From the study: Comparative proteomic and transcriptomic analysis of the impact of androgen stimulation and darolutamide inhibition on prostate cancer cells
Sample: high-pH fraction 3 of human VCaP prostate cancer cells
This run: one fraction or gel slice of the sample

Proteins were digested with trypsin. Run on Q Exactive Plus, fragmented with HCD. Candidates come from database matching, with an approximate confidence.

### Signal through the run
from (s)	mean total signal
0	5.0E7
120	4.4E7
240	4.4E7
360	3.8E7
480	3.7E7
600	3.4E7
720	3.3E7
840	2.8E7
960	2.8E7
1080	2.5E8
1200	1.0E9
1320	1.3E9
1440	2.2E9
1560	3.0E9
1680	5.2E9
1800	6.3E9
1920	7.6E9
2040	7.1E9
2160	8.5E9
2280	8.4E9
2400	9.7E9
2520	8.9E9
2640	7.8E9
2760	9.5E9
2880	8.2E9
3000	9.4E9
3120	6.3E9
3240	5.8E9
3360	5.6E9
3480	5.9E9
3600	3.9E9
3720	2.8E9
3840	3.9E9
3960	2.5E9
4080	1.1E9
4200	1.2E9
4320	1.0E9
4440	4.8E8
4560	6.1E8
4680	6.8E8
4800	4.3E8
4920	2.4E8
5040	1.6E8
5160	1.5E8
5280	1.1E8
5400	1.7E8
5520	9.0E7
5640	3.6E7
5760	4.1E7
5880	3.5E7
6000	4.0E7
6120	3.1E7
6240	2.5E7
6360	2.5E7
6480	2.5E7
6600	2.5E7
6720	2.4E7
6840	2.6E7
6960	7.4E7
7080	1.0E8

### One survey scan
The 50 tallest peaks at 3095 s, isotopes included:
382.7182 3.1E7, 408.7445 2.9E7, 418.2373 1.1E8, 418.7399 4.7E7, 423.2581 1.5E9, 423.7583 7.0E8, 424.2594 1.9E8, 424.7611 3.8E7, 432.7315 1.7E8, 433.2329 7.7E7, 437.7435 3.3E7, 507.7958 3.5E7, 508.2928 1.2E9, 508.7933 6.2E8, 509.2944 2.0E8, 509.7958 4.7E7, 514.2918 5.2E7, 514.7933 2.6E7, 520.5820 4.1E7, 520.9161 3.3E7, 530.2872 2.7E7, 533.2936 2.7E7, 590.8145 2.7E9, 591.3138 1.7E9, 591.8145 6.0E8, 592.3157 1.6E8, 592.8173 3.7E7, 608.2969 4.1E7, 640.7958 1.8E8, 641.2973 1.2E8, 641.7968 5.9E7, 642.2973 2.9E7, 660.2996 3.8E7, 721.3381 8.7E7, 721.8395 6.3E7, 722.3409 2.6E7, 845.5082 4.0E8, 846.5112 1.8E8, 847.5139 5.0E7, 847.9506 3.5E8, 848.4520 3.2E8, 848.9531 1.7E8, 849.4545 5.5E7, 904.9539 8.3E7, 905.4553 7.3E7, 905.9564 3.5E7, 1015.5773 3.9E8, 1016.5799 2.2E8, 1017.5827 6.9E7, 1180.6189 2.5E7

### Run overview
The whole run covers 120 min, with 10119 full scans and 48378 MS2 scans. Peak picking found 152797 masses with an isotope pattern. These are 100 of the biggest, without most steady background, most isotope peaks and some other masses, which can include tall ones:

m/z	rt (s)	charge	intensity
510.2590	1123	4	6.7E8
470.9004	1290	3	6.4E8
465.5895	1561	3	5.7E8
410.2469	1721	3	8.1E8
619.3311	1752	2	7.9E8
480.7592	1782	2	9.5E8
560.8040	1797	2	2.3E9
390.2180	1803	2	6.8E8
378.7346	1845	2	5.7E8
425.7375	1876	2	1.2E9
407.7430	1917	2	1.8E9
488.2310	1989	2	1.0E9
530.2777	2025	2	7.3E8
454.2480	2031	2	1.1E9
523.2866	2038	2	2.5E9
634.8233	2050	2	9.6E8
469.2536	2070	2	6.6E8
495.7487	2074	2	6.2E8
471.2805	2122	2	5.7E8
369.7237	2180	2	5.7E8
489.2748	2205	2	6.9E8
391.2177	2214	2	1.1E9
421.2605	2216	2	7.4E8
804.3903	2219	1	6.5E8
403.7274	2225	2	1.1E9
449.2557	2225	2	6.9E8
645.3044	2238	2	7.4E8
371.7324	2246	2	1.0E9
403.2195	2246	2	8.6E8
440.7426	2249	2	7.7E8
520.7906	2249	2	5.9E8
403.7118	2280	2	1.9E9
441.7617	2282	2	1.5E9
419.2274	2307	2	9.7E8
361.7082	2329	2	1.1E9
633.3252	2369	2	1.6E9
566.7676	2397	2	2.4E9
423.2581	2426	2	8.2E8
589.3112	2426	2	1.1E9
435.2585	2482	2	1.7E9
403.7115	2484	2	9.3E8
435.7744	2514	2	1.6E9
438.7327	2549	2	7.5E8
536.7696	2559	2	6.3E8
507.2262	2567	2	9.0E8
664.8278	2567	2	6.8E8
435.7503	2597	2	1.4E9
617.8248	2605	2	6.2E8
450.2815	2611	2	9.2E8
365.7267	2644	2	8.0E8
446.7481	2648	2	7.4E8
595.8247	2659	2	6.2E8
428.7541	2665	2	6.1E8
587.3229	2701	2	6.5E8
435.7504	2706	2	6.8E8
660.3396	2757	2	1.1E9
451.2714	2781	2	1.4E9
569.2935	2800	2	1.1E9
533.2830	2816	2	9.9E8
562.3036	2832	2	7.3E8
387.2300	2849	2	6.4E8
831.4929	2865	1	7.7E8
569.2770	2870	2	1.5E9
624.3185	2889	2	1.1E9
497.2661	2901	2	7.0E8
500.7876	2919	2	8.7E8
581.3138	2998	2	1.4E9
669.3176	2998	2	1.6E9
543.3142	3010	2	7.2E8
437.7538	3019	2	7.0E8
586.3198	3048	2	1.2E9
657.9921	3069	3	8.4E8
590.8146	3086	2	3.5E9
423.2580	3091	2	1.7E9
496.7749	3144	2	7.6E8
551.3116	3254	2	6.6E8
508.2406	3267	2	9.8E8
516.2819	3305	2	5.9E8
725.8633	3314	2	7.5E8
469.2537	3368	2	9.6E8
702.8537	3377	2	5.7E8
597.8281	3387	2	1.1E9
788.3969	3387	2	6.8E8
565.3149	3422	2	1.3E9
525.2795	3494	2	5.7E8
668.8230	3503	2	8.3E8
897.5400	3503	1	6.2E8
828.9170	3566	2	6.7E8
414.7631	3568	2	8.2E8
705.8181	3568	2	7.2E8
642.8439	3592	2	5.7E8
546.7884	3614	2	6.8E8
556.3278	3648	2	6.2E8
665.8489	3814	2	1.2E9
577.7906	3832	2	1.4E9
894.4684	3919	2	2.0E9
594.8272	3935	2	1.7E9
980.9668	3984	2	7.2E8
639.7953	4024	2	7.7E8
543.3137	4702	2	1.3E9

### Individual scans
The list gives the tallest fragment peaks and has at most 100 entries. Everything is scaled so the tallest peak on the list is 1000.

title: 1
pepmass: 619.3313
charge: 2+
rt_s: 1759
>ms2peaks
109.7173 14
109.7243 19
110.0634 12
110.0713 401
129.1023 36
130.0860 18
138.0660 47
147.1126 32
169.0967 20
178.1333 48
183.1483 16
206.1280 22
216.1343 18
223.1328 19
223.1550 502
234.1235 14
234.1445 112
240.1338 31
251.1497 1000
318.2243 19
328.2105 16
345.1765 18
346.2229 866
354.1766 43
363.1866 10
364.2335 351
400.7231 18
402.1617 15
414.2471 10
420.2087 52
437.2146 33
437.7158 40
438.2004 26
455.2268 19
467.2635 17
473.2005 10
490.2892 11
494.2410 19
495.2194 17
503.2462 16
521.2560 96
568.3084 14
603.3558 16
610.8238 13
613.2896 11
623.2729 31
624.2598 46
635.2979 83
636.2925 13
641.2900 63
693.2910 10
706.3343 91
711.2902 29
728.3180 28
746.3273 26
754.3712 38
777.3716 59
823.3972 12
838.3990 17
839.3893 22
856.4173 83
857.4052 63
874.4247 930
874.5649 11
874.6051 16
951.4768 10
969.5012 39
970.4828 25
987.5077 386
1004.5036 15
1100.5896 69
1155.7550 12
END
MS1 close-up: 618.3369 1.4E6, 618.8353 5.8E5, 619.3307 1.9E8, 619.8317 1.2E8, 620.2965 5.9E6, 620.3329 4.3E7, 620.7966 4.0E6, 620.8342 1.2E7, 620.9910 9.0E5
Fragment matches: y1 at 147.11 | y2 at 234.14 | y3 at 363.19 | y4 at 420.21 | y5 at 521.26 | y6 at 635.30 | y7 at 706.33 | y8 at 777.37 | y9 at 874.42 | y9^2 at 437.72 | y10 at 987.51 | y11 at 1100.59 | b2 at 251.15 | b3 at 364.23 | b6 at 603.36 | y1-18 at 129.10 | y1-17 at 130.09 | y2-18 at 216.13 | y3-18 at 345.18 | y5-18 at 503.25 | y9-18 at 856.42 | y9-17 at 857.41 | y10-18 at 969.50 | y10-17 at 970.48 | b3-18 at 346.22 | b8-18^2 at 400.72 | a2 at 223.16 | internal-PA at 169.10 | internal-PAA at 240.13 | internal-PAAN at 354.18 | internal-NTGE at 402.16 | internal-PAANT at 455.23 | imm H at 110.07
Best candidate: HLIPAANTGESK
Confidence in the match: very strong

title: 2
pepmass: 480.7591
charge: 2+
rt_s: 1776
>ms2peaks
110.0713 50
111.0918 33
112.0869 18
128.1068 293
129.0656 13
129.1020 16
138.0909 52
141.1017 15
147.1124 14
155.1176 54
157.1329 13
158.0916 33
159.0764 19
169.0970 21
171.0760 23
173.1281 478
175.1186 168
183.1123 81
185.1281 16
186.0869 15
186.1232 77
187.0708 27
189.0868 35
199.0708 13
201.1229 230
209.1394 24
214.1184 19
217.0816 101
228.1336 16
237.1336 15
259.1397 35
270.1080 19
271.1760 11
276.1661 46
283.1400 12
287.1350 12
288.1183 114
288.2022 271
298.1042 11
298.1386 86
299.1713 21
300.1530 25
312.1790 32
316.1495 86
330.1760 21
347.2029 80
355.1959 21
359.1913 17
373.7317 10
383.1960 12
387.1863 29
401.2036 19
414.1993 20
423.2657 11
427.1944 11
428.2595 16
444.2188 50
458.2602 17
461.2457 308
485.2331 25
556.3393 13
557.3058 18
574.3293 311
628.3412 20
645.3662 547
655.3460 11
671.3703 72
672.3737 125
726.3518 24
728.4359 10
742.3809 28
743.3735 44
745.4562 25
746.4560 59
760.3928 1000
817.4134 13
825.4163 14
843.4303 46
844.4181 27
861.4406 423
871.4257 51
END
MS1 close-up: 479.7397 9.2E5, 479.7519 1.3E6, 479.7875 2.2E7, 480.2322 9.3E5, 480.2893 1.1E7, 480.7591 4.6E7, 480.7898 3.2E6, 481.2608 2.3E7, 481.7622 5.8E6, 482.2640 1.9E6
Fragment matches: y1 at 175.12 | y2 at 276.17 | y3 at 347.20 | y4 at 461.25 | y5 at 574.33 | y6 at 645.37 | y7 at 760.39 | y8 at 861.44 | b2 at 201.12 | b3 at 316.15 | b4 at 387.19 | y1-17 at 158.09 | y2-17 at 259.14 | y3-17 at 330.18 | y4-17 at 444.22 | y5-17 at 557.31 | y6-17 at 628.34 | y7-18 at 742.38 | y7-17 at 743.37 | y8-18 at 843.43 | y8-17 at 844.42 | b2-18 at 183.11 | b3-18 at 298.14 | a2 at 173.13 | a4 at 359.19 | internal-AL-28 at 157.13 | internal-DA-28 at 159.08 | internal-AL at 185.13 | internal-NA at 186.09 | internal-DA at 187.07 | internal-TD-28 at 189.09 | internal-TD-18 at 199.07 | internal-TD at 217.08 | internal-LN at 228.13 | internal-TDA-18 at 270.11 | internal-NAT at 287.14 | internal-TDA at 288.12 | internal-ALN at 299.17 | internal-DAL at 300.15 | internal-TDAL at 401.20 | internal-DALN at 414.20 | imm R-17 at 112.09
Best candidate: VTDALNATR
Confidence in the match: very strong

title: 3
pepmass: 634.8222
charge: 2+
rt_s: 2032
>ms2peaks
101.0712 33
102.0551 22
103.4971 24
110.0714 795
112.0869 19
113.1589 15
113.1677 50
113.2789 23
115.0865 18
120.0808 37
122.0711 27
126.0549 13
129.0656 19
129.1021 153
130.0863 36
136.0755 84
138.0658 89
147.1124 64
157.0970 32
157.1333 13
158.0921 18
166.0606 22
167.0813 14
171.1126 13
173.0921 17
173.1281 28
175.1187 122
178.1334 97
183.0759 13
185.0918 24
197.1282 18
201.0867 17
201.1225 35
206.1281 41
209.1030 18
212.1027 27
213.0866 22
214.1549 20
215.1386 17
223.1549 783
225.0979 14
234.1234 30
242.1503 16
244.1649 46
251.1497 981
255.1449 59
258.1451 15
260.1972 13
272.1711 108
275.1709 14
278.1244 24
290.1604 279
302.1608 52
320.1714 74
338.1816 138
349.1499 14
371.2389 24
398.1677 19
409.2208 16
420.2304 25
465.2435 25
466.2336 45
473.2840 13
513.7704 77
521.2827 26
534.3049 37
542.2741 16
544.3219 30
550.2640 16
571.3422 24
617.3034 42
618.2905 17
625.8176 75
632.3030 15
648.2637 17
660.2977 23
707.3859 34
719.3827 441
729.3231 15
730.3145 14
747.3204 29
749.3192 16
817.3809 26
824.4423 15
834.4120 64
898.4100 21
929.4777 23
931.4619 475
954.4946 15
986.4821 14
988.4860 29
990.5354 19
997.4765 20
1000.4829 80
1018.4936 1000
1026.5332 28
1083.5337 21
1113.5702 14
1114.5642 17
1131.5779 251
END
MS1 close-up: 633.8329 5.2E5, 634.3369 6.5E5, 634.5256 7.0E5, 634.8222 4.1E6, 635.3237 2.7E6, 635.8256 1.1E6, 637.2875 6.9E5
Fragment matches: y1 at 175.12 | y2 at 272.17 | y3 at 371.24 | y4 at 534.30 | y6 at 719.38 | y7 at 834.41 | y8 at 931.46 | y8^2 at 466.23 | y9 at 1018.49 | y10 at 1131.58 | b2 at 251.15 | b3 at 338.18 | b5 at 550.26 | b8 at 898.41 | b9 at 997.48 | y1-17 at 158.09 | y2-17 at 255.14 | y7-17 at 817.38 | y9-18 at 1000.48 | y10-18 at 1113.57 | b3-18 at 320.17 | a2 at 223.15 | precursor-18^2 at 625.82 | internal-SP-28 at 157.10 | internal-SP-18 at 167.08 | internal-LS-28 at 173.13 | internal-SP at 185.09 | internal-VP at 197.13 | internal-LS at 201.12 | internal-PD at 213.09 | internal-GQY at 349.15 | internal-PDGQ at 398.17 | internal-PDGQYV at 660.30 | imm Q at 101.07 | imm H at 110.07 | imm R-17 at 112.09 | imm Y at 136.08 | y10-18 isotope at 1114.56
Best candidate: HLSPDGQYVPR
Confidence in the match: very strong

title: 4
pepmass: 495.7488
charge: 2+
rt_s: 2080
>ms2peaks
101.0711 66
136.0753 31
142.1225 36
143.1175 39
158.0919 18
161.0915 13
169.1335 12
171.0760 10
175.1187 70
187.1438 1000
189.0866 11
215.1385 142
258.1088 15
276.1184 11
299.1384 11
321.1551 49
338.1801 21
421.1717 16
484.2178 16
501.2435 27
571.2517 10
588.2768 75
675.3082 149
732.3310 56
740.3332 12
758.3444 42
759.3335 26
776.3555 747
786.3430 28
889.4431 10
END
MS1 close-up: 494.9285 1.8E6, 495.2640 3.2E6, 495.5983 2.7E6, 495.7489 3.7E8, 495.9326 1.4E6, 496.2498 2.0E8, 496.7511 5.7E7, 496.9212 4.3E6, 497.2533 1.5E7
Fragment matches: y1 at 175.12 | y2 at 338.18 | y3 at 501.24 | y4 at 588.28 | y5 at 675.31 | y6 at 776.36 | y7 at 889.44 | b2 at 215.14 | y1-17 at 158.09 | y2-17 at 321.16 | y3-17 at 484.22 | y4-17 at 571.25 | y6-18 at 758.34 | y6-17 at 759.33 | a2 at 187.14 | internal-TS-28 at 161.09 | internal-TS-18 at 171.08 | internal-TS at 189.09 | internal-TSS-18 at 258.11 | internal-TSS at 276.12 | imm Y at 136.08
Best candidate: TITSSYYR
Confidence in the match: very strong

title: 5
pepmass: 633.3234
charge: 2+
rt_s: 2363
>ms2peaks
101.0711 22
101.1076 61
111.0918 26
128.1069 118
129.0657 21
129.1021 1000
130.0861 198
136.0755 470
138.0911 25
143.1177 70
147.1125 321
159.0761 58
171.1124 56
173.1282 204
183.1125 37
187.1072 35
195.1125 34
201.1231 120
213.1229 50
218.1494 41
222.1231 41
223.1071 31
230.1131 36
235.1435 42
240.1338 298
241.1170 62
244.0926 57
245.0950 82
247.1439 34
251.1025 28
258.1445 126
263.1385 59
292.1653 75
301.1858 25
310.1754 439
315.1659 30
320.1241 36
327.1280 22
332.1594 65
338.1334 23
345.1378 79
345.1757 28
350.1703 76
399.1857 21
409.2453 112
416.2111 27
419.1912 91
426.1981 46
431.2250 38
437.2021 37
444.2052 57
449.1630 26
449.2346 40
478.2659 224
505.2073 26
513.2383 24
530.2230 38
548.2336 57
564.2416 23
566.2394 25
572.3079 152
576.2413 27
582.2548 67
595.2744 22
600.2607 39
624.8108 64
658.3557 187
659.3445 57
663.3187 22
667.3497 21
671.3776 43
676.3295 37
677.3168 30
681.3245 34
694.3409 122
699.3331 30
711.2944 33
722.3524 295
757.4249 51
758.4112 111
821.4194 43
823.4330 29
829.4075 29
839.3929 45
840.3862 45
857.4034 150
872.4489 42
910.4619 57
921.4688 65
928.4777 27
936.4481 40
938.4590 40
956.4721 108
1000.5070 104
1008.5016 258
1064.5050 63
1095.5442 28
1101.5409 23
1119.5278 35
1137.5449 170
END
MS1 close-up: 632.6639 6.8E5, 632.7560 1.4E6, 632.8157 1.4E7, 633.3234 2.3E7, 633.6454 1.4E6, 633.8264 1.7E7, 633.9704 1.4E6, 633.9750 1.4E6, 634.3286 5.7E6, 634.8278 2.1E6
Fragment matches: y1 at 147.11 | y2 at 310.18 | y3 at 409.25 | y4 at 572.31 | y5 at 671.38 | y6 at 758.41 | y7 at 921.47 | y8 at 1008.50 | y9 at 1137.54 | b2 at 258.14 | b3 at 345.18 | b5 at 595.27 | b6 at 694.34 | b7 at 857.40 | b8 at 956.47 | b9 at 1119.53 | y1-18 at 129.10 | y1-17 at 130.09 | y2-18 at 292.17 | b2-18 at 240.13 | b2-17 at 241.12 | b6-18 at 676.33 | b6-17 at 677.32 | b7-18 at 839.39 | b8-18 at 938.46 | a1 at 101.11 | a7 at 829.41 | a8 at 928.48 | precursor-17^2 at 624.81 | internal-SV at 187.11 | internal-SY-28 at 223.11 | internal-VY-28 at 235.14 | internal-SY at 251.10 | internal-VY at 263.14 | internal-SYS-18 at 320.12 | internal-YSV-18 at 332.16 | internal-SYS at 338.13 | internal-YSV at 350.17 | internal-SYSV at 437.20 | imm Y at 136.08
Best candidate: KESYSVYVYK
Confidence in the match: very strong
Probable co-eluting peptide: VTGADVPM[+15.9949]PYAK, charge 2, m/z 632.82; its peaks: b2 at 201.12 | y2 at 218.15 | b5 at 444.21 | y4 at 478.27 | y6 at 722.35 | y7 at 821.42 | y8 at 936.45 | y10 at 1064.51

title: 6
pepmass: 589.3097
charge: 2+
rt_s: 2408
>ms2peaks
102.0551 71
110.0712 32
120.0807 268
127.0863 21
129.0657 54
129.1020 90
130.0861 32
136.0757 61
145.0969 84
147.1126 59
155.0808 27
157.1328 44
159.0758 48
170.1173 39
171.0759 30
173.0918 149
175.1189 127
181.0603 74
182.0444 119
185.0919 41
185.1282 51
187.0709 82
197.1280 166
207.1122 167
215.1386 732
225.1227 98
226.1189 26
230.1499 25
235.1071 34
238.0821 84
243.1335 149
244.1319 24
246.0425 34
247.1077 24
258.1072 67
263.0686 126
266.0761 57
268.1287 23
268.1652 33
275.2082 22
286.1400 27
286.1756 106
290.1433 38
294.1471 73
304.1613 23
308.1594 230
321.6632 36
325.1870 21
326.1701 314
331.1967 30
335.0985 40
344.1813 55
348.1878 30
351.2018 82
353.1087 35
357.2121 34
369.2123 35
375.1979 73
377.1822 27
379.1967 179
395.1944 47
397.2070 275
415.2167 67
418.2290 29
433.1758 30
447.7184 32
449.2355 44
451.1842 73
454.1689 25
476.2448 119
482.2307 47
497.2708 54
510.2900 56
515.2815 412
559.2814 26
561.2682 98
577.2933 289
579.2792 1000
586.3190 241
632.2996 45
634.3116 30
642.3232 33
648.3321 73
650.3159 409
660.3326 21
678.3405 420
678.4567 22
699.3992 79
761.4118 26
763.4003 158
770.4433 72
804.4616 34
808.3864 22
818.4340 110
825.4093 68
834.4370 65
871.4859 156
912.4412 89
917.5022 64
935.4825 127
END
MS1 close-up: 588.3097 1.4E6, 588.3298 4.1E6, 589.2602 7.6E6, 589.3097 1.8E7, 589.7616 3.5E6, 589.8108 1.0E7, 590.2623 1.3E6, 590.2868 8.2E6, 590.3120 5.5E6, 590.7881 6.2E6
Fragment matches: y1 at 147.11 | y2 at 294.15 | y3 at 395.19 | y4 at 482.23 | y5 at 579.28 | y5^2 at 290.14 | y6 at 650.32 | y7 at 763.40 | y8 at 834.44 | y9 at 935.48 | b2 at 243.13 | b3 at 344.18 | b4 at 415.22 | y1-18 at 129.10 | y1-17 at 130.09 | y2-64 at 230.15 | y3-64 at 331.20 | y3-18 at 377.18 | y4-64 at 418.23 | y5-64 at 515.28 | y5-18 at 561.27 | y6-64 at 586.32 | y6-18 at 632.30 | y7-64 at 699.40 | y8-64 at 770.44 | y9-64 at 871.49 | b2-18 at 225.12 | b3-18 at 326.17 | b4-18 at 397.21 | b5-18 at 510.29 | a1 at 102.06 | a2 at 215.14 | internal-TA-28 at 145.10 | internal-TA-18 at 155.08 | internal-AL-28 at 157.13 | internal-TA at 173.09 | internal-PS at 185.09 | internal-AL at 185.13 | internal-PST-18 at 268.13 | internal-ITA-18 at 268.17 | internal-PST at 286.14 | internal-ITA at 286.18 | internal-TALA at 357.21 | internal-LAPS at 369.21 | internal-PSTM[+15.9949] at 433.18
Best candidate: EITALAPSTM[+15.9949]K
Confidence in the match: very strong
Probable co-eluting peptide: DM[+15.9949]VGIAQTGSGK, charge 2, m/z 590.29; its peaks: b2 at 263.07 | y4 at 348.19 | y5 at 449.24 | y6 at 577.29 | y7 at 648.33 | y8 at 761.41 | y9 at 818.43 | y10 at 917.50

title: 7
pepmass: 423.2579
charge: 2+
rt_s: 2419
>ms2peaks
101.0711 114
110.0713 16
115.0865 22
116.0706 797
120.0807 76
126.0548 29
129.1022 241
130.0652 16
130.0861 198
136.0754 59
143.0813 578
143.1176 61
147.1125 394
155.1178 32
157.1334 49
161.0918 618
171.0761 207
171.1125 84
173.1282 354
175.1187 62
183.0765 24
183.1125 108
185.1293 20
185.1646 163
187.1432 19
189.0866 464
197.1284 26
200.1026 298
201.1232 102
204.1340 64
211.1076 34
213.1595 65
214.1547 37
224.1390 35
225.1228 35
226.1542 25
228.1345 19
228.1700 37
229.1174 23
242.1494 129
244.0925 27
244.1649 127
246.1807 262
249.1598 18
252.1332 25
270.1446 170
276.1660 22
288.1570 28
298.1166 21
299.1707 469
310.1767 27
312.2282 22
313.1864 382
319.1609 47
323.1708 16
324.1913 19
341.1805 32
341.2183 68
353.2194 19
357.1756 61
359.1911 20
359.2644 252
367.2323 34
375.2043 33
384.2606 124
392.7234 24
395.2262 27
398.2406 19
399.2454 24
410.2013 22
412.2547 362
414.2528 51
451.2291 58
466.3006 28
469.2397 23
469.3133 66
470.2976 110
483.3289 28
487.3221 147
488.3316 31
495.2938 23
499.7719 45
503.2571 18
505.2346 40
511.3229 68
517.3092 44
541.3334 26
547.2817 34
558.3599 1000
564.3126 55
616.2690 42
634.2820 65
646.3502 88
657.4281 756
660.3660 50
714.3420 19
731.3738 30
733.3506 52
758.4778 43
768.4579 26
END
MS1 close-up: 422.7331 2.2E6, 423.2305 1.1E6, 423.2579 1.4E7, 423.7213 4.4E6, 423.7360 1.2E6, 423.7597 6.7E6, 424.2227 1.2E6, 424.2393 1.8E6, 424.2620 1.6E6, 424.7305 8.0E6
Fragment matches: y1 at 147.11 | y2 at 246.18 | y3 at 359.26 | y4 at 487.32 | y4^2 at 244.16 | y5 at 558.36 | y6 at 657.43 | y7 at 758.48 | b2 at 189.09 | b3 at 288.16 | b4 at 359.19 | y1-18 at 129.10 | y1-17 at 130.09 | y2-18 at 228.17 | y4-18 at 469.31 | y4-17 at 470.30 | y5-17 at 541.33 | b2-18 at 171.08 | b3-18 at 270.14 | b4-18 at 341.18 | b5-18 at 469.24 | a2 at 161.09 | precursor-18^2 at 414.25 | internal-VA-28 at 143.12 | internal-VA at 171.11 | internal-TV-28 at 173.13 | internal-TV-18 at 183.11 | internal-LV-28 at 185.16 | internal-AQ at 200.10 | internal-TV at 201.12 | internal-LV at 213.16 | internal-QL-28 at 214.15 | internal-QL at 242.15 | internal-VAQ at 299.17 | internal-AQL at 313.19 | internal-QLV at 341.22 | internal-VAQL at 412.25 | imm Q at 101.07
Best candidate: STVAQLVK
Confidence in the match: very strong

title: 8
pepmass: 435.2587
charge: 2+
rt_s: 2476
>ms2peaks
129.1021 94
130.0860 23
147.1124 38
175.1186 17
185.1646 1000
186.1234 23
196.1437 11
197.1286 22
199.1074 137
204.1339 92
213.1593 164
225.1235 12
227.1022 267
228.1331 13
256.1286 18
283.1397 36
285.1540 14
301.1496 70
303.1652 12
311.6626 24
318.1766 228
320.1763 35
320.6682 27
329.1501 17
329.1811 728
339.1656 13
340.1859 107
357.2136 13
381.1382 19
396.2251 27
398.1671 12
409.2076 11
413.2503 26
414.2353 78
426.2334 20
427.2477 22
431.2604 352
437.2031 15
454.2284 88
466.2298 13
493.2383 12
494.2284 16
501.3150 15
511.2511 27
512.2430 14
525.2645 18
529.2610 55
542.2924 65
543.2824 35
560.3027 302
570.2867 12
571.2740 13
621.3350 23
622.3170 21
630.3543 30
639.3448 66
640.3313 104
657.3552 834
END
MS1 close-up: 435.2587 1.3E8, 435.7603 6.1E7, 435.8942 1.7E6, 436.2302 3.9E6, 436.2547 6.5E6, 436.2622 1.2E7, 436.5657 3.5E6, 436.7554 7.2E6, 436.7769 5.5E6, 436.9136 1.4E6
Fragment matches: y1 at 147.11 | y2 at 204.13 | y3 at 318.18 | y4 at 431.26 | y5 at 560.30 | y6 at 657.36 | y6^2 at 329.18 | b2 at 213.16 | y1-18 at 129.10 | y1-17 at 130.09 | y2-18 at 186.12 | y3-17 at 301.15 | y4-18 at 413.25 | y4-17 at 414.24 | y5-18 at 542.29 | y6-18 at 639.34 | y6-17 at 640.33 | y6-18^2 at 320.18 | y6-17^2 at 320.67 | a2 at 185.16 | internal-PE-28 at 199.11 | internal-PE at 227.10 | internal-LN at 228.13 | internal-LNG at 285.15 | internal-IPE at 340.19 | internal-PELN at 454.23 | internal-PELNG at 511.25
Best candidate: VIPELNGK
Confidence in the match: very strong

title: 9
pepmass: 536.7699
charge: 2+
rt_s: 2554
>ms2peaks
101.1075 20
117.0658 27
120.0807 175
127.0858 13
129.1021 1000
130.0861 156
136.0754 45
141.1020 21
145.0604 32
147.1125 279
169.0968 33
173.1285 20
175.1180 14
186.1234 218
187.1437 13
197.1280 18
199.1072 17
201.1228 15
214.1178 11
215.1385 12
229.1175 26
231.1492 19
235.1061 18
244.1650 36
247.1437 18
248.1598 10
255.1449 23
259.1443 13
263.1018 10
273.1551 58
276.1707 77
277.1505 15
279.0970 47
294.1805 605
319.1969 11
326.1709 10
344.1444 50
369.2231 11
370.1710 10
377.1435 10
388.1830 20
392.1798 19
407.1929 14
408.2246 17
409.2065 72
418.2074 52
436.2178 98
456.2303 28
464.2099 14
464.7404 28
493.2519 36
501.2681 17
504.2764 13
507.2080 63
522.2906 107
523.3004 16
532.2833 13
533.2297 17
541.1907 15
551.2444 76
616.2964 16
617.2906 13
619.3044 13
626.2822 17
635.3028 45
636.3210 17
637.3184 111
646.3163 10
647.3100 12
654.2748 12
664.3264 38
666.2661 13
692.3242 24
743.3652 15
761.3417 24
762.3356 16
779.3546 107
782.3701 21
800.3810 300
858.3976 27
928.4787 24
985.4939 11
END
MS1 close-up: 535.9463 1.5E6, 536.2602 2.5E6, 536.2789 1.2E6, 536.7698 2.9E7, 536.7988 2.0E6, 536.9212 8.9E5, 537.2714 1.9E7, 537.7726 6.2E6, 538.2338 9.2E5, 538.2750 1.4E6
Fragment matches: y1 at 147.11 | y2 at 294.18 | y3 at 409.21 | y4 at 522.29 | y5 at 637.32 | y6 at 800.38 | y7 at 928.48 | y7^2 at 464.74 | y8 at 985.49 | y8^2 at 493.25 | b2 at 145.06 | b3 at 273.16 | b4 at 436.22 | b5 at 551.24 | b6 at 664.33 | b7 at 779.35 | y1-18 at 129.10 | y1-17 at 130.09 | y2-18 at 276.17 | y2-17 at 277.15 | y3-17 at 392.18 | y4-18 at 504.28 | y5-18 at 619.30 | y6-18 at 782.37 | y7-17^2 at 456.23 | b3-18 at 255.14 | b4-18 at 418.21 | b5-18 at 533.23 | b6-18 at 646.32 | b7-18 at 761.34 | b7-17 at 762.34 | a2 at 117.07 | a4 at 408.22 | internal-GK at 186.12 | internal-DL-28 at 201.12 | internal-DL at 229.12 | internal-DF-28 at 235.11 | internal-DF at 263.10 | internal-YD at 279.10 | internal-DLD at 344.14 | internal-KYD at 407.19 | internal-GKYD at 464.21 | internal-YDLD at 507.21 | imm K at 101.11 | imm F at 120.08 | imm Y at 136.08
Best candidate: SGKYDLDFK
Confidence in the match: very strong

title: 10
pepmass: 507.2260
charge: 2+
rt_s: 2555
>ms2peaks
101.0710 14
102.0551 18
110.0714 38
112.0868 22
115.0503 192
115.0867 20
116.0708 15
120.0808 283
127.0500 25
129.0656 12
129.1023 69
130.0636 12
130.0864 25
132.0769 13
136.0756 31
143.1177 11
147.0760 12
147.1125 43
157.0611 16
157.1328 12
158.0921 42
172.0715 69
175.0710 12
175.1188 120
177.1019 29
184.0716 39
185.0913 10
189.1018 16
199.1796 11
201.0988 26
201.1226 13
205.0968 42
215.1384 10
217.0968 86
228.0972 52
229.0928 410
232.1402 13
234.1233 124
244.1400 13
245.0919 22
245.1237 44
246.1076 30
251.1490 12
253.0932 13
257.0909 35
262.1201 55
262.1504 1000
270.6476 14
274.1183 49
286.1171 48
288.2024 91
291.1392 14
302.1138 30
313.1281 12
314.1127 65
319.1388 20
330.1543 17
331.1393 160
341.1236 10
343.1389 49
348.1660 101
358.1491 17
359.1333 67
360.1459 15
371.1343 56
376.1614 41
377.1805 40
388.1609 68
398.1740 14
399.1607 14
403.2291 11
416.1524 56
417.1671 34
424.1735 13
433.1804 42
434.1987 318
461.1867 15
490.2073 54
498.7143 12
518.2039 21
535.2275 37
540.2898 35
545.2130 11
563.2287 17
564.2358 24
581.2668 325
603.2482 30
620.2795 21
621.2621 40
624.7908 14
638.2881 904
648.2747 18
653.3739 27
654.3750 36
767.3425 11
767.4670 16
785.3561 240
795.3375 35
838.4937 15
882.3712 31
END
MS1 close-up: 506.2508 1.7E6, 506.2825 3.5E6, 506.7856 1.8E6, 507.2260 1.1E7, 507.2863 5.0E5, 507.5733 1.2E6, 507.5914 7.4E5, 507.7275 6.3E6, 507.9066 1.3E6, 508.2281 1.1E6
Fragment matches: y1 at 175.12 | y2 at 262.15 | y3 at 377.18 | y4 at 434.20 | y5 at 581.27 | y5^2 at 291.14 | y6 at 638.29 | y7 at 785.36 | b2 at 115.05 | b3 at 229.09 | b4 at 376.16 | b5 at 433.18 | y1-17 at 158.09 | y2-18 at 244.14 | y2-17 at 245.12 | y5-17 at 564.24 | y6-18 at 620.28 | y6-17 at 621.26 | y7-18 at 767.34 | y8-17 at 882.37 | b4-18 at 358.15 | b4-17 at 359.13 | b5-17 at 416.15 | b6-17 at 563.23 | a3 at 201.10 | a4 at 348.17 | precursor-17^2 at 498.71 | internal-GN at 172.07 | internal-FG-28 at 177.10 | internal-FG at 205.10 | internal-NF-28 at 234.12 | internal-NF at 262.12 | internal-GNF at 319.14 | imm R-17 at 112.09 | imm F at 120.08
Best candidate: GGNFGFGDSR
Confidence in the match: very strong

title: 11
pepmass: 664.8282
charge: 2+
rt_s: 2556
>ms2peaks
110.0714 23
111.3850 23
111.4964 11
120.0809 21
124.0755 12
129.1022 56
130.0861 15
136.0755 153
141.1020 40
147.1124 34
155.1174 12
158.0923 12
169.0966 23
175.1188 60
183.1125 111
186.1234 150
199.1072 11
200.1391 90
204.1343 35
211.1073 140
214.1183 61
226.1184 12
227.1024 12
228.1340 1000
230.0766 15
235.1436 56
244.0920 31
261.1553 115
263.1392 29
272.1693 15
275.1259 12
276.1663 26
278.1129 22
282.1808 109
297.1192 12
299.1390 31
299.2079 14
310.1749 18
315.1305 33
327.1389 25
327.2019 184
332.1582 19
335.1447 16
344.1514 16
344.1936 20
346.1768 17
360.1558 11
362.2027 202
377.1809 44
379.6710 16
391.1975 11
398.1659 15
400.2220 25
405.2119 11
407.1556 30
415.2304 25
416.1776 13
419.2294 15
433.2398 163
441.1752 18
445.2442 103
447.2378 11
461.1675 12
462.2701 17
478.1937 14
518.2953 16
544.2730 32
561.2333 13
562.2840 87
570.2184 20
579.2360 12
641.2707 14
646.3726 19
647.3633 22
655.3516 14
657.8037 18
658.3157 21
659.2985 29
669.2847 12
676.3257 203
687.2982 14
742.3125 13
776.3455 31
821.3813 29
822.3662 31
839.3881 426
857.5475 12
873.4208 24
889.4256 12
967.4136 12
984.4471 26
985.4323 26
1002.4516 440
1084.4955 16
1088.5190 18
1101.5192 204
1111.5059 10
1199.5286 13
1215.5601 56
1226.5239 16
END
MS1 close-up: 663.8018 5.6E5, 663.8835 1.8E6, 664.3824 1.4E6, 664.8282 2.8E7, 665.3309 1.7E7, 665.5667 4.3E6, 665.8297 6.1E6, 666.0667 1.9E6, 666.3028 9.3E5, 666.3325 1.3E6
Fragment matches: y1 at 147.11 | y2 at 204.13 | y3 at 261.16 | y4 at 362.20 | y5 at 433.24 | y6 at 562.28 | y7 at 676.33 | y8 at 839.39 | y9 at 1002.45 | y10 at 1101.52 | y11 at 1215.56 | b2 at 228.13 | b3 at 327.20 | y1-18 at 129.10 | y1-17 at 130.09 | y2-18 at 186.12 | y4-18 at 344.19 | y5-18 at 415.23 | y6-18 at 544.27 | y7-18 at 658.32 | y7-17 at 659.30 | y8-18 at 821.38 | y8-17 at 822.37 | y9-18 at 984.45 | y9-17 at 985.43 | y10-17 at 1084.50 | b2-17 at 211.11 | b3-17 at 310.17 | a2 at 200.14 | a3 at 299.21 | internal-NV at 214.12 | internal-VY-28 at 235.14 | internal-NE at 244.09 | internal-VY at 263.14 | internal-YN at 278.11 | internal-NEA-18 at 297.12 | internal-NEA at 315.13 | internal-NVY at 377.18 | internal-YNE at 407.16 | internal-NEAT at 416.18 | internal-YYN at 441.18 | internal-YNEA at 478.19 | internal-YYNE at 570.22 | imm Y at 136.08
Best candidate: INVYYNEATGGK
Confidence in the match: very strong

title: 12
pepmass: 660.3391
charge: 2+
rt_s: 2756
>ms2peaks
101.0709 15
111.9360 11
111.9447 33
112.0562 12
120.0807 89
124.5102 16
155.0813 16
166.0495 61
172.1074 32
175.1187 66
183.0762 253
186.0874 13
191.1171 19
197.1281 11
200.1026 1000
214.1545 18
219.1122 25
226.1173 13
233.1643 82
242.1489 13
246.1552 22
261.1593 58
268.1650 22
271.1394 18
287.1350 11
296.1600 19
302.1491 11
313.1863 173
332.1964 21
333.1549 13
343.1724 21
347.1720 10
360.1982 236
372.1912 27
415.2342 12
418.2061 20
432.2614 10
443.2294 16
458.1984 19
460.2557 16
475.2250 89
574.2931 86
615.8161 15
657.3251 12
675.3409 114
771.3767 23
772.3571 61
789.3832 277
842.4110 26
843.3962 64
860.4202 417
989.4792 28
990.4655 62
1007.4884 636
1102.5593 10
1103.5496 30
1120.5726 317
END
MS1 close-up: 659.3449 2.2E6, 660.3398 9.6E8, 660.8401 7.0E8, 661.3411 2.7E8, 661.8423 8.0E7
Fragment matches: y1 at 175.12 | y2 at 246.16 | y3 at 360.20 | y4 at 475.23 | y5 at 574.29 | y6 at 675.34 | y7 at 789.38 | y8 at 860.42 | y9 at 1007.49 | y10 at 1120.57 | b2 at 200.10 | b3 at 313.19 | b4 at 460.26 | y3-17 at 343.17 | y4-17 at 458.20 | y6-18 at 657.33 | y7-18 at 771.38 | y7-17 at 772.36 | y8-18 at 842.41 | y8-17 at 843.40 | y9-18 at 989.48 | y9-17 at 990.47 | y10-18 at 1102.56 | y10-17 at 1103.55 | y11-18^2 at 615.82 | b2-17 at 183.08 | b3-17 at 296.16 | b4-17 at 443.23 | a2 at 172.11 | a4 at 432.26 | internal-AN at 186.09 | internal-FA-28 at 191.12 | internal-QI-28 at 214.15 | internal-FA at 219.11 | internal-IF-28 at 233.16 | internal-QI at 242.15 | internal-IF at 261.16 | internal-ANT at 287.14 | internal-IFA at 332.20 | internal-FAN at 333.15 | imm Q at 101.07 | imm F at 120.08
Best candidate: AQIFANTVDNAR
Confidence in the match: very strong

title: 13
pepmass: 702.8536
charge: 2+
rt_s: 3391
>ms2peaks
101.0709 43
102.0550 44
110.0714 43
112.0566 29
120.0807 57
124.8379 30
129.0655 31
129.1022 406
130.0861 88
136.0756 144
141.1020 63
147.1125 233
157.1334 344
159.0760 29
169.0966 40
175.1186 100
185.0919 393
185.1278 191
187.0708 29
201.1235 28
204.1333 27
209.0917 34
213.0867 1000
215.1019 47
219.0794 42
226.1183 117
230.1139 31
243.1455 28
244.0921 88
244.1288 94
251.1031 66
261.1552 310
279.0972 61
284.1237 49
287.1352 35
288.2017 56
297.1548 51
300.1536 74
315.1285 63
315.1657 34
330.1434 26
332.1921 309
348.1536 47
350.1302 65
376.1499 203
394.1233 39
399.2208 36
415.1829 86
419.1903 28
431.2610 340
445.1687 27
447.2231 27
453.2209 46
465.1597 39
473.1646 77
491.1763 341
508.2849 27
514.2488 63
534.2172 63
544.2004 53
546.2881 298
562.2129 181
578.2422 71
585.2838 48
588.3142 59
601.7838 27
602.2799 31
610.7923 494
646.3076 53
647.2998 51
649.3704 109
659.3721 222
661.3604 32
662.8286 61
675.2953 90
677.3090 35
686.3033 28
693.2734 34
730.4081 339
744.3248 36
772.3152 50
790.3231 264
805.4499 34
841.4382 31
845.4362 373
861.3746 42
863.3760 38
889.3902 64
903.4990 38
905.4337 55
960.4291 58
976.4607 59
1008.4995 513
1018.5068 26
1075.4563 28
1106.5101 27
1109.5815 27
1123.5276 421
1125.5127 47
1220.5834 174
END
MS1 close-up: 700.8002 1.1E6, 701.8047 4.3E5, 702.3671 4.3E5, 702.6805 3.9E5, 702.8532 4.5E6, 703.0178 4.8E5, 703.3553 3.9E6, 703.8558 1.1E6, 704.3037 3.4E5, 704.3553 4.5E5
Fragment matches: y1 at 147.11 | y2 at 261.16 | y3 at 332.19 | y4 at 431.26 | y5 at 546.29 | y6 at 659.37 | y7 at 730.41 | y8 at 845.44 | y9 at 1008.50 | y10 at 1123.53 | y11 at 1220.58 | y11^2 at 610.79 | y12^2 at 646.31 | b2 at 185.13 | b6 at 675.30 | y1-18 at 129.10 | y1-17 at 130.09 | y2-18 at 243.15 | y2-17 at 244.13 | y3-17 at 315.17 | y11-18^2 at 601.78 | y11-17^2 at 602.28 | a2 at 157.13 | a6 at 647.30 | internal-AP-28 at 141.10 | internal-DA-28 at 159.08 | internal-AP at 169.10 | internal-PD-28 at 185.09 | internal-DA at 187.07 | internal-PD at 213.09 | internal-DV at 215.10 | internal-DY-28 at 251.10 | internal-DY at 279.10 | internal-APD at 284.12 | internal-DAL at 300.15 | internal-PDY at 376.15 | internal-DYD at 394.12 | internal-ALDV at 399.22 | internal-DALD at 415.18 | internal-DYDA at 465.16 | internal-PDYD at 491.18 | internal-PDYDA at 562.21 | imm Y at 136.08
Best candidate: LAPDYDALDVANK
Confidence in the match: very strong

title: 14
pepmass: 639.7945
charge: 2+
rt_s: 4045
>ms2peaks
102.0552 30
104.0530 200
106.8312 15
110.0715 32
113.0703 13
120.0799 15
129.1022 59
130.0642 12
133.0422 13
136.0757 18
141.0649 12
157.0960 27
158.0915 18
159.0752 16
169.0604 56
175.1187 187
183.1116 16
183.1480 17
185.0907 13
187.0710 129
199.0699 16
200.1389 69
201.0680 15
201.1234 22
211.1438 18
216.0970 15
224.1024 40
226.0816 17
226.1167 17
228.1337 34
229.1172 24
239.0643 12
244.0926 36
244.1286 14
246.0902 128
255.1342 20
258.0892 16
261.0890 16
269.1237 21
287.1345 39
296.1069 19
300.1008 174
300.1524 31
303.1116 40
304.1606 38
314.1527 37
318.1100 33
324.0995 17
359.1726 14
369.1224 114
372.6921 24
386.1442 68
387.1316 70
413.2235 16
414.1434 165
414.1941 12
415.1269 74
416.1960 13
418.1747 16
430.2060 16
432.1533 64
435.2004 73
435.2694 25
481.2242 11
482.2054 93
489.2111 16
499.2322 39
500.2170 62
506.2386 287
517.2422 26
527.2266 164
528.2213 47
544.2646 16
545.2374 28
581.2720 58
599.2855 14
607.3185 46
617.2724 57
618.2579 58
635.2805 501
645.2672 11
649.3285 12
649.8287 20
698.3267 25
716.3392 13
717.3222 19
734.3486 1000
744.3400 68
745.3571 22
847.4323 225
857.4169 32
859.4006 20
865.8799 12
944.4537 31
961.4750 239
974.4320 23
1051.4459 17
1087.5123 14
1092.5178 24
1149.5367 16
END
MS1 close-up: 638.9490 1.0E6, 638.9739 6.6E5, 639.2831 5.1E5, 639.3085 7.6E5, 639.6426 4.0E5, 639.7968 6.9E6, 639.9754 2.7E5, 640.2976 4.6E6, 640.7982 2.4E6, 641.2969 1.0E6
Fragment matches: y1 at 175.12 | y2 at 304.16 | y3 at 435.20 | y4 at 506.24 | y5 at 635.28 | y6 at 734.35 | y7 at 847.43 | y8 at 961.48 | y9 at 1092.52 | y10 at 1149.54 | b2 at 187.07 | b3 at 318.11 | b4 at 432.15 | b5 at 545.24 | y1-17 at 158.09 | y2-17 at 287.13 | y3-17 at 418.17 | y4-17 at 489.21 | y5-18 at 617.27 | y5-17 at 618.26 | y6-18 at 716.34 | y6-17 at 717.32 | y8-17 at 944.45 | b2-18 at 169.06 | b3-18 at 300.10 | b4-18 at 414.14 | b4-17 at 415.13 | b5-18 at 527.23 | a1 at 102.06 | a2 at 159.08 | a5 at 517.24 | internal-NI-28 at 200.14 | internal-VE-28 at 201.12 | internal-NI at 228.13 | internal-VE at 229.12 | internal-MN at 246.09 | internal-ME at 261.09 | internal-VEA at 300.15 | internal-GMN at 303.11 | internal-MNI at 359.17 | internal-GMNI at 416.20 | imm M at 104.05
Best candidate: EGMNIVEAMER
Confidence in the match: very strong

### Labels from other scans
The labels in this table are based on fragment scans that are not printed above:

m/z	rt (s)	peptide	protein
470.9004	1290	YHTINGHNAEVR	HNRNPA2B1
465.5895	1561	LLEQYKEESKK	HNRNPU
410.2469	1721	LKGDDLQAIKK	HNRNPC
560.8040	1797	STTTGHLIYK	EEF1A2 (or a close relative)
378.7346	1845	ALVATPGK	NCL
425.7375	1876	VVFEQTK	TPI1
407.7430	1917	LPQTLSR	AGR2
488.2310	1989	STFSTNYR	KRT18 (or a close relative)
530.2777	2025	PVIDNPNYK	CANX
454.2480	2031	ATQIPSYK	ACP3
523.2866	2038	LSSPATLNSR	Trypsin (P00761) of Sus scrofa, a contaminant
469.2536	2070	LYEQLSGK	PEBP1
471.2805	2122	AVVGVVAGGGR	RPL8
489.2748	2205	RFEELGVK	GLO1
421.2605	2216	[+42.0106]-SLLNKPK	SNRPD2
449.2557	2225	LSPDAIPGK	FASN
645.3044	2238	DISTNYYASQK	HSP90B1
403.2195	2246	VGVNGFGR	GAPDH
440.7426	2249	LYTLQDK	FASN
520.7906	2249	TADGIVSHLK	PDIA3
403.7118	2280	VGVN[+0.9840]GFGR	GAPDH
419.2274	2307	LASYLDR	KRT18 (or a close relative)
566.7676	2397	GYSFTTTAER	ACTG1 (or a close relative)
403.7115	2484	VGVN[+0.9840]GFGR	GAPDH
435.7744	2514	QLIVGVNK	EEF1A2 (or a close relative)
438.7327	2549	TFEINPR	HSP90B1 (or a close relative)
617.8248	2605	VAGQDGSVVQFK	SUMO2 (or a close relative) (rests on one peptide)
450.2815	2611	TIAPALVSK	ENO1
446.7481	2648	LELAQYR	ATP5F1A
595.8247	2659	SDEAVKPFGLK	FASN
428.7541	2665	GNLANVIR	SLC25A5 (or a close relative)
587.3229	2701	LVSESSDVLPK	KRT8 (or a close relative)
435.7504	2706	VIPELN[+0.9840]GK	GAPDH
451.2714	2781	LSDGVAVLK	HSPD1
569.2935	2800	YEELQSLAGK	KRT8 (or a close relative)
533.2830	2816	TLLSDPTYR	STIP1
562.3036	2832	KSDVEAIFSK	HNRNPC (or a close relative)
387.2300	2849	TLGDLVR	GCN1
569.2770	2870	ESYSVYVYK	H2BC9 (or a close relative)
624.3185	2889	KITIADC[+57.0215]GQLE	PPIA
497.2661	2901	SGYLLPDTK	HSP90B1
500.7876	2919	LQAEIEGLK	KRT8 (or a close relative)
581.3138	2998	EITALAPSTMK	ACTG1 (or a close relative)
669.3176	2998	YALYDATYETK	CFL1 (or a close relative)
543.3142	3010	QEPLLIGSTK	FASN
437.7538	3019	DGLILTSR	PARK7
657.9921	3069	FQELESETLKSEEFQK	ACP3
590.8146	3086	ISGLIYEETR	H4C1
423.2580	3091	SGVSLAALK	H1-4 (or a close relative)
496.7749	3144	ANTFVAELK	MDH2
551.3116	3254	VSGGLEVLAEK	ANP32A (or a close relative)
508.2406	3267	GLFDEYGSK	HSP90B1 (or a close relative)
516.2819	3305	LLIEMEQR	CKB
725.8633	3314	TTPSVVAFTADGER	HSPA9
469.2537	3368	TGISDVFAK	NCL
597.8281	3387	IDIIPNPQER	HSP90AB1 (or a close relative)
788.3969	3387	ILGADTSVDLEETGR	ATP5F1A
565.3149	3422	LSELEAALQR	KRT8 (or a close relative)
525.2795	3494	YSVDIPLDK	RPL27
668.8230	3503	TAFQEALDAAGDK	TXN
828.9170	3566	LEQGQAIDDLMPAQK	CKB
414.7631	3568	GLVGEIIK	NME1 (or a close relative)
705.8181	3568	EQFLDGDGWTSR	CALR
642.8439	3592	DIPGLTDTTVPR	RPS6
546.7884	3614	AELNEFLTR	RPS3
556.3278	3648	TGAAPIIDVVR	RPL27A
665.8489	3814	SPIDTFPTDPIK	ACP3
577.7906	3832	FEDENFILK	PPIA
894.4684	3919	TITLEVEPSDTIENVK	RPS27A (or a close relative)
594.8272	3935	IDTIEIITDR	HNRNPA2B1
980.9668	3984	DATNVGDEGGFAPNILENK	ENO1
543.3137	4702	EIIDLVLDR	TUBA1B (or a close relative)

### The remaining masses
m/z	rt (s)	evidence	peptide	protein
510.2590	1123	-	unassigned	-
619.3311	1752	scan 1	HLIPAANTGESK	YWHAE
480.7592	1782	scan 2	VTDALNATR	HSPD1
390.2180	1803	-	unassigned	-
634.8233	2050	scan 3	HLSPDGQYVPR	AGR2
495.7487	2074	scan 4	TITSSYYR	RAB1A (or a close relative)
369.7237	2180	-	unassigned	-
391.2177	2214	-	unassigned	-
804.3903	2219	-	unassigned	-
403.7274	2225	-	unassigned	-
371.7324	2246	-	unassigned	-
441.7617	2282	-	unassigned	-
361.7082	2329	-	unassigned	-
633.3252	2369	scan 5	KESYSVYVYK	H2BC9 (or a close relative)
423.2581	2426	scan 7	STVAQLVK	ATP5F1A
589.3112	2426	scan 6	EITALAPSTM[+15.9949]K	ACTG1 (or a close relative)
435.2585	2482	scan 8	VIPELNGK	GAPDH
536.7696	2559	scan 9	SGKYDLDFK	ENO1
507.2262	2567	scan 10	GGNFGFGDSR	HNRNPA2B1
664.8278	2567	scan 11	INVYYNEATGGK	TUBB4B
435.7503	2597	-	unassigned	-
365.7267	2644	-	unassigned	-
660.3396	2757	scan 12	AQIFANTVDNAR	KRT18 (or a close relative)
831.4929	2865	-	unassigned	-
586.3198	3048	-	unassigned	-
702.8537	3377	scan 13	LAPDYDALDVANK	RPL23A
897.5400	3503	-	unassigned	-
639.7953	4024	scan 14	EGMNIVEAMER	PPIA

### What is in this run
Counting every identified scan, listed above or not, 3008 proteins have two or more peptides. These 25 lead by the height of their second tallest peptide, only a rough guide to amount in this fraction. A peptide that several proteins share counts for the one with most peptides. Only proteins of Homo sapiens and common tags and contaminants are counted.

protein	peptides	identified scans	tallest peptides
Histone H4 (H4C1, P62805)	6	52	3.5E9 2.9E9 3.1E8
Trypsin (P00761, Sus scrofa), a common contaminant	6	18	2.6E9 2.5E9 4.0E7
Actin, cytoplasmic 2 (ACTG1, P63261)	14	41	2.5E9 2.4E9 1.4E9
Elongation factor 1-alpha 2 (EEF1A2, Q05639)	10	15	2.3E9 2.3E9 1.6E9
Ubiquitin-ribosomal protein eS31 fusion protein (RPS27A, P62979) (or a close relative)	3	24	2.0E9 1.8E9 7.8E6
Glyceraldehyde-3-phosphate dehydrogenase (GAPDH, P04406)	11	22	1.9E9 1.7E9 7.0E8
Histone H1.4 (H1-4, P10412) (or a close relative)	8	15	1.7E9 1.7E9 9.1E8
Histone H2B type 1-H (H2BC9, Q93079) (or a close relative)	5	17	1.6E9 1.5E9 5.6E8
Keratin, type II cytoskeletal 8 (KRT8, P05787)	24	69	1.3E9 1.2E9 1.1E9
Tubulin alpha-1B chain (TUBA1B, P68363) (or a close relative)	10	32	1.3E9 1.2E9 4.4E8
Heat shock protein HSP 90-beta (HSP90AB1, P08238)	25	61	2.0E9 1.1E9 5.4E8
Peptidyl-prolyl cis-trans isomerase A (PPIA, P62937)	8	46	1.4E9 1.1E9 7.7E8
Prostatic acid phosphatase (ACP3, P15309)	7	19	1.2E9 1.1E9 8.4E8
Keratin, type I cytoskeletal 18 (KRT18, P05783)	17	32	1.1E9 1.0E9 9.7E8
Endoplasmin (HSP90B1, P14625)	20	29	1.0E9 9.8E8 7.5E8
Anterior gradient protein 2 homolog (AGR2, O95994)	3	7	1.8E9 9.6E8 1.3E7
60 kDa heat shock protein, mitochondrial (HSPD1, P10809)	19	41	1.4E9 9.5E8 4.5E8
Heterogeneous nuclear ribonucleoproteins A2/B1 (HNRNPA2B1, P22626)	18	37	1.7E9 9.0E8 6.4E8
ATP synthase F(1) complex subunit alpha, mitochondrial (ATP5F1A, P25705)	16	36	8.2E8 7.4E8 6.8E8
Heterogeneous nuclear ribonucleoproteins C1/C2 (HNRNPC, P07910)	8	28	8.1E8 7.3E8 4.3E8
Fatty acid synthase (FASN, P49327)	47	68	7.7E8 7.2E8 6.9E8
Alpha-enolase (ENO1, P06733)	13	33	9.2E8 7.2E8 6.3E8
Triosephosphate isomerase (TPI1, P60174)	7	10	1.2E9 6.8E8 1.6E8
Phosphatidylethanolamine-binding protein 1 (PEBP1, P30086)	2	2	6.7E8 6.6E8
Stress-induced-phosphoprotein 1 (STIP1, P31948)	24	47	9.9E8 6.4E8 4.7E8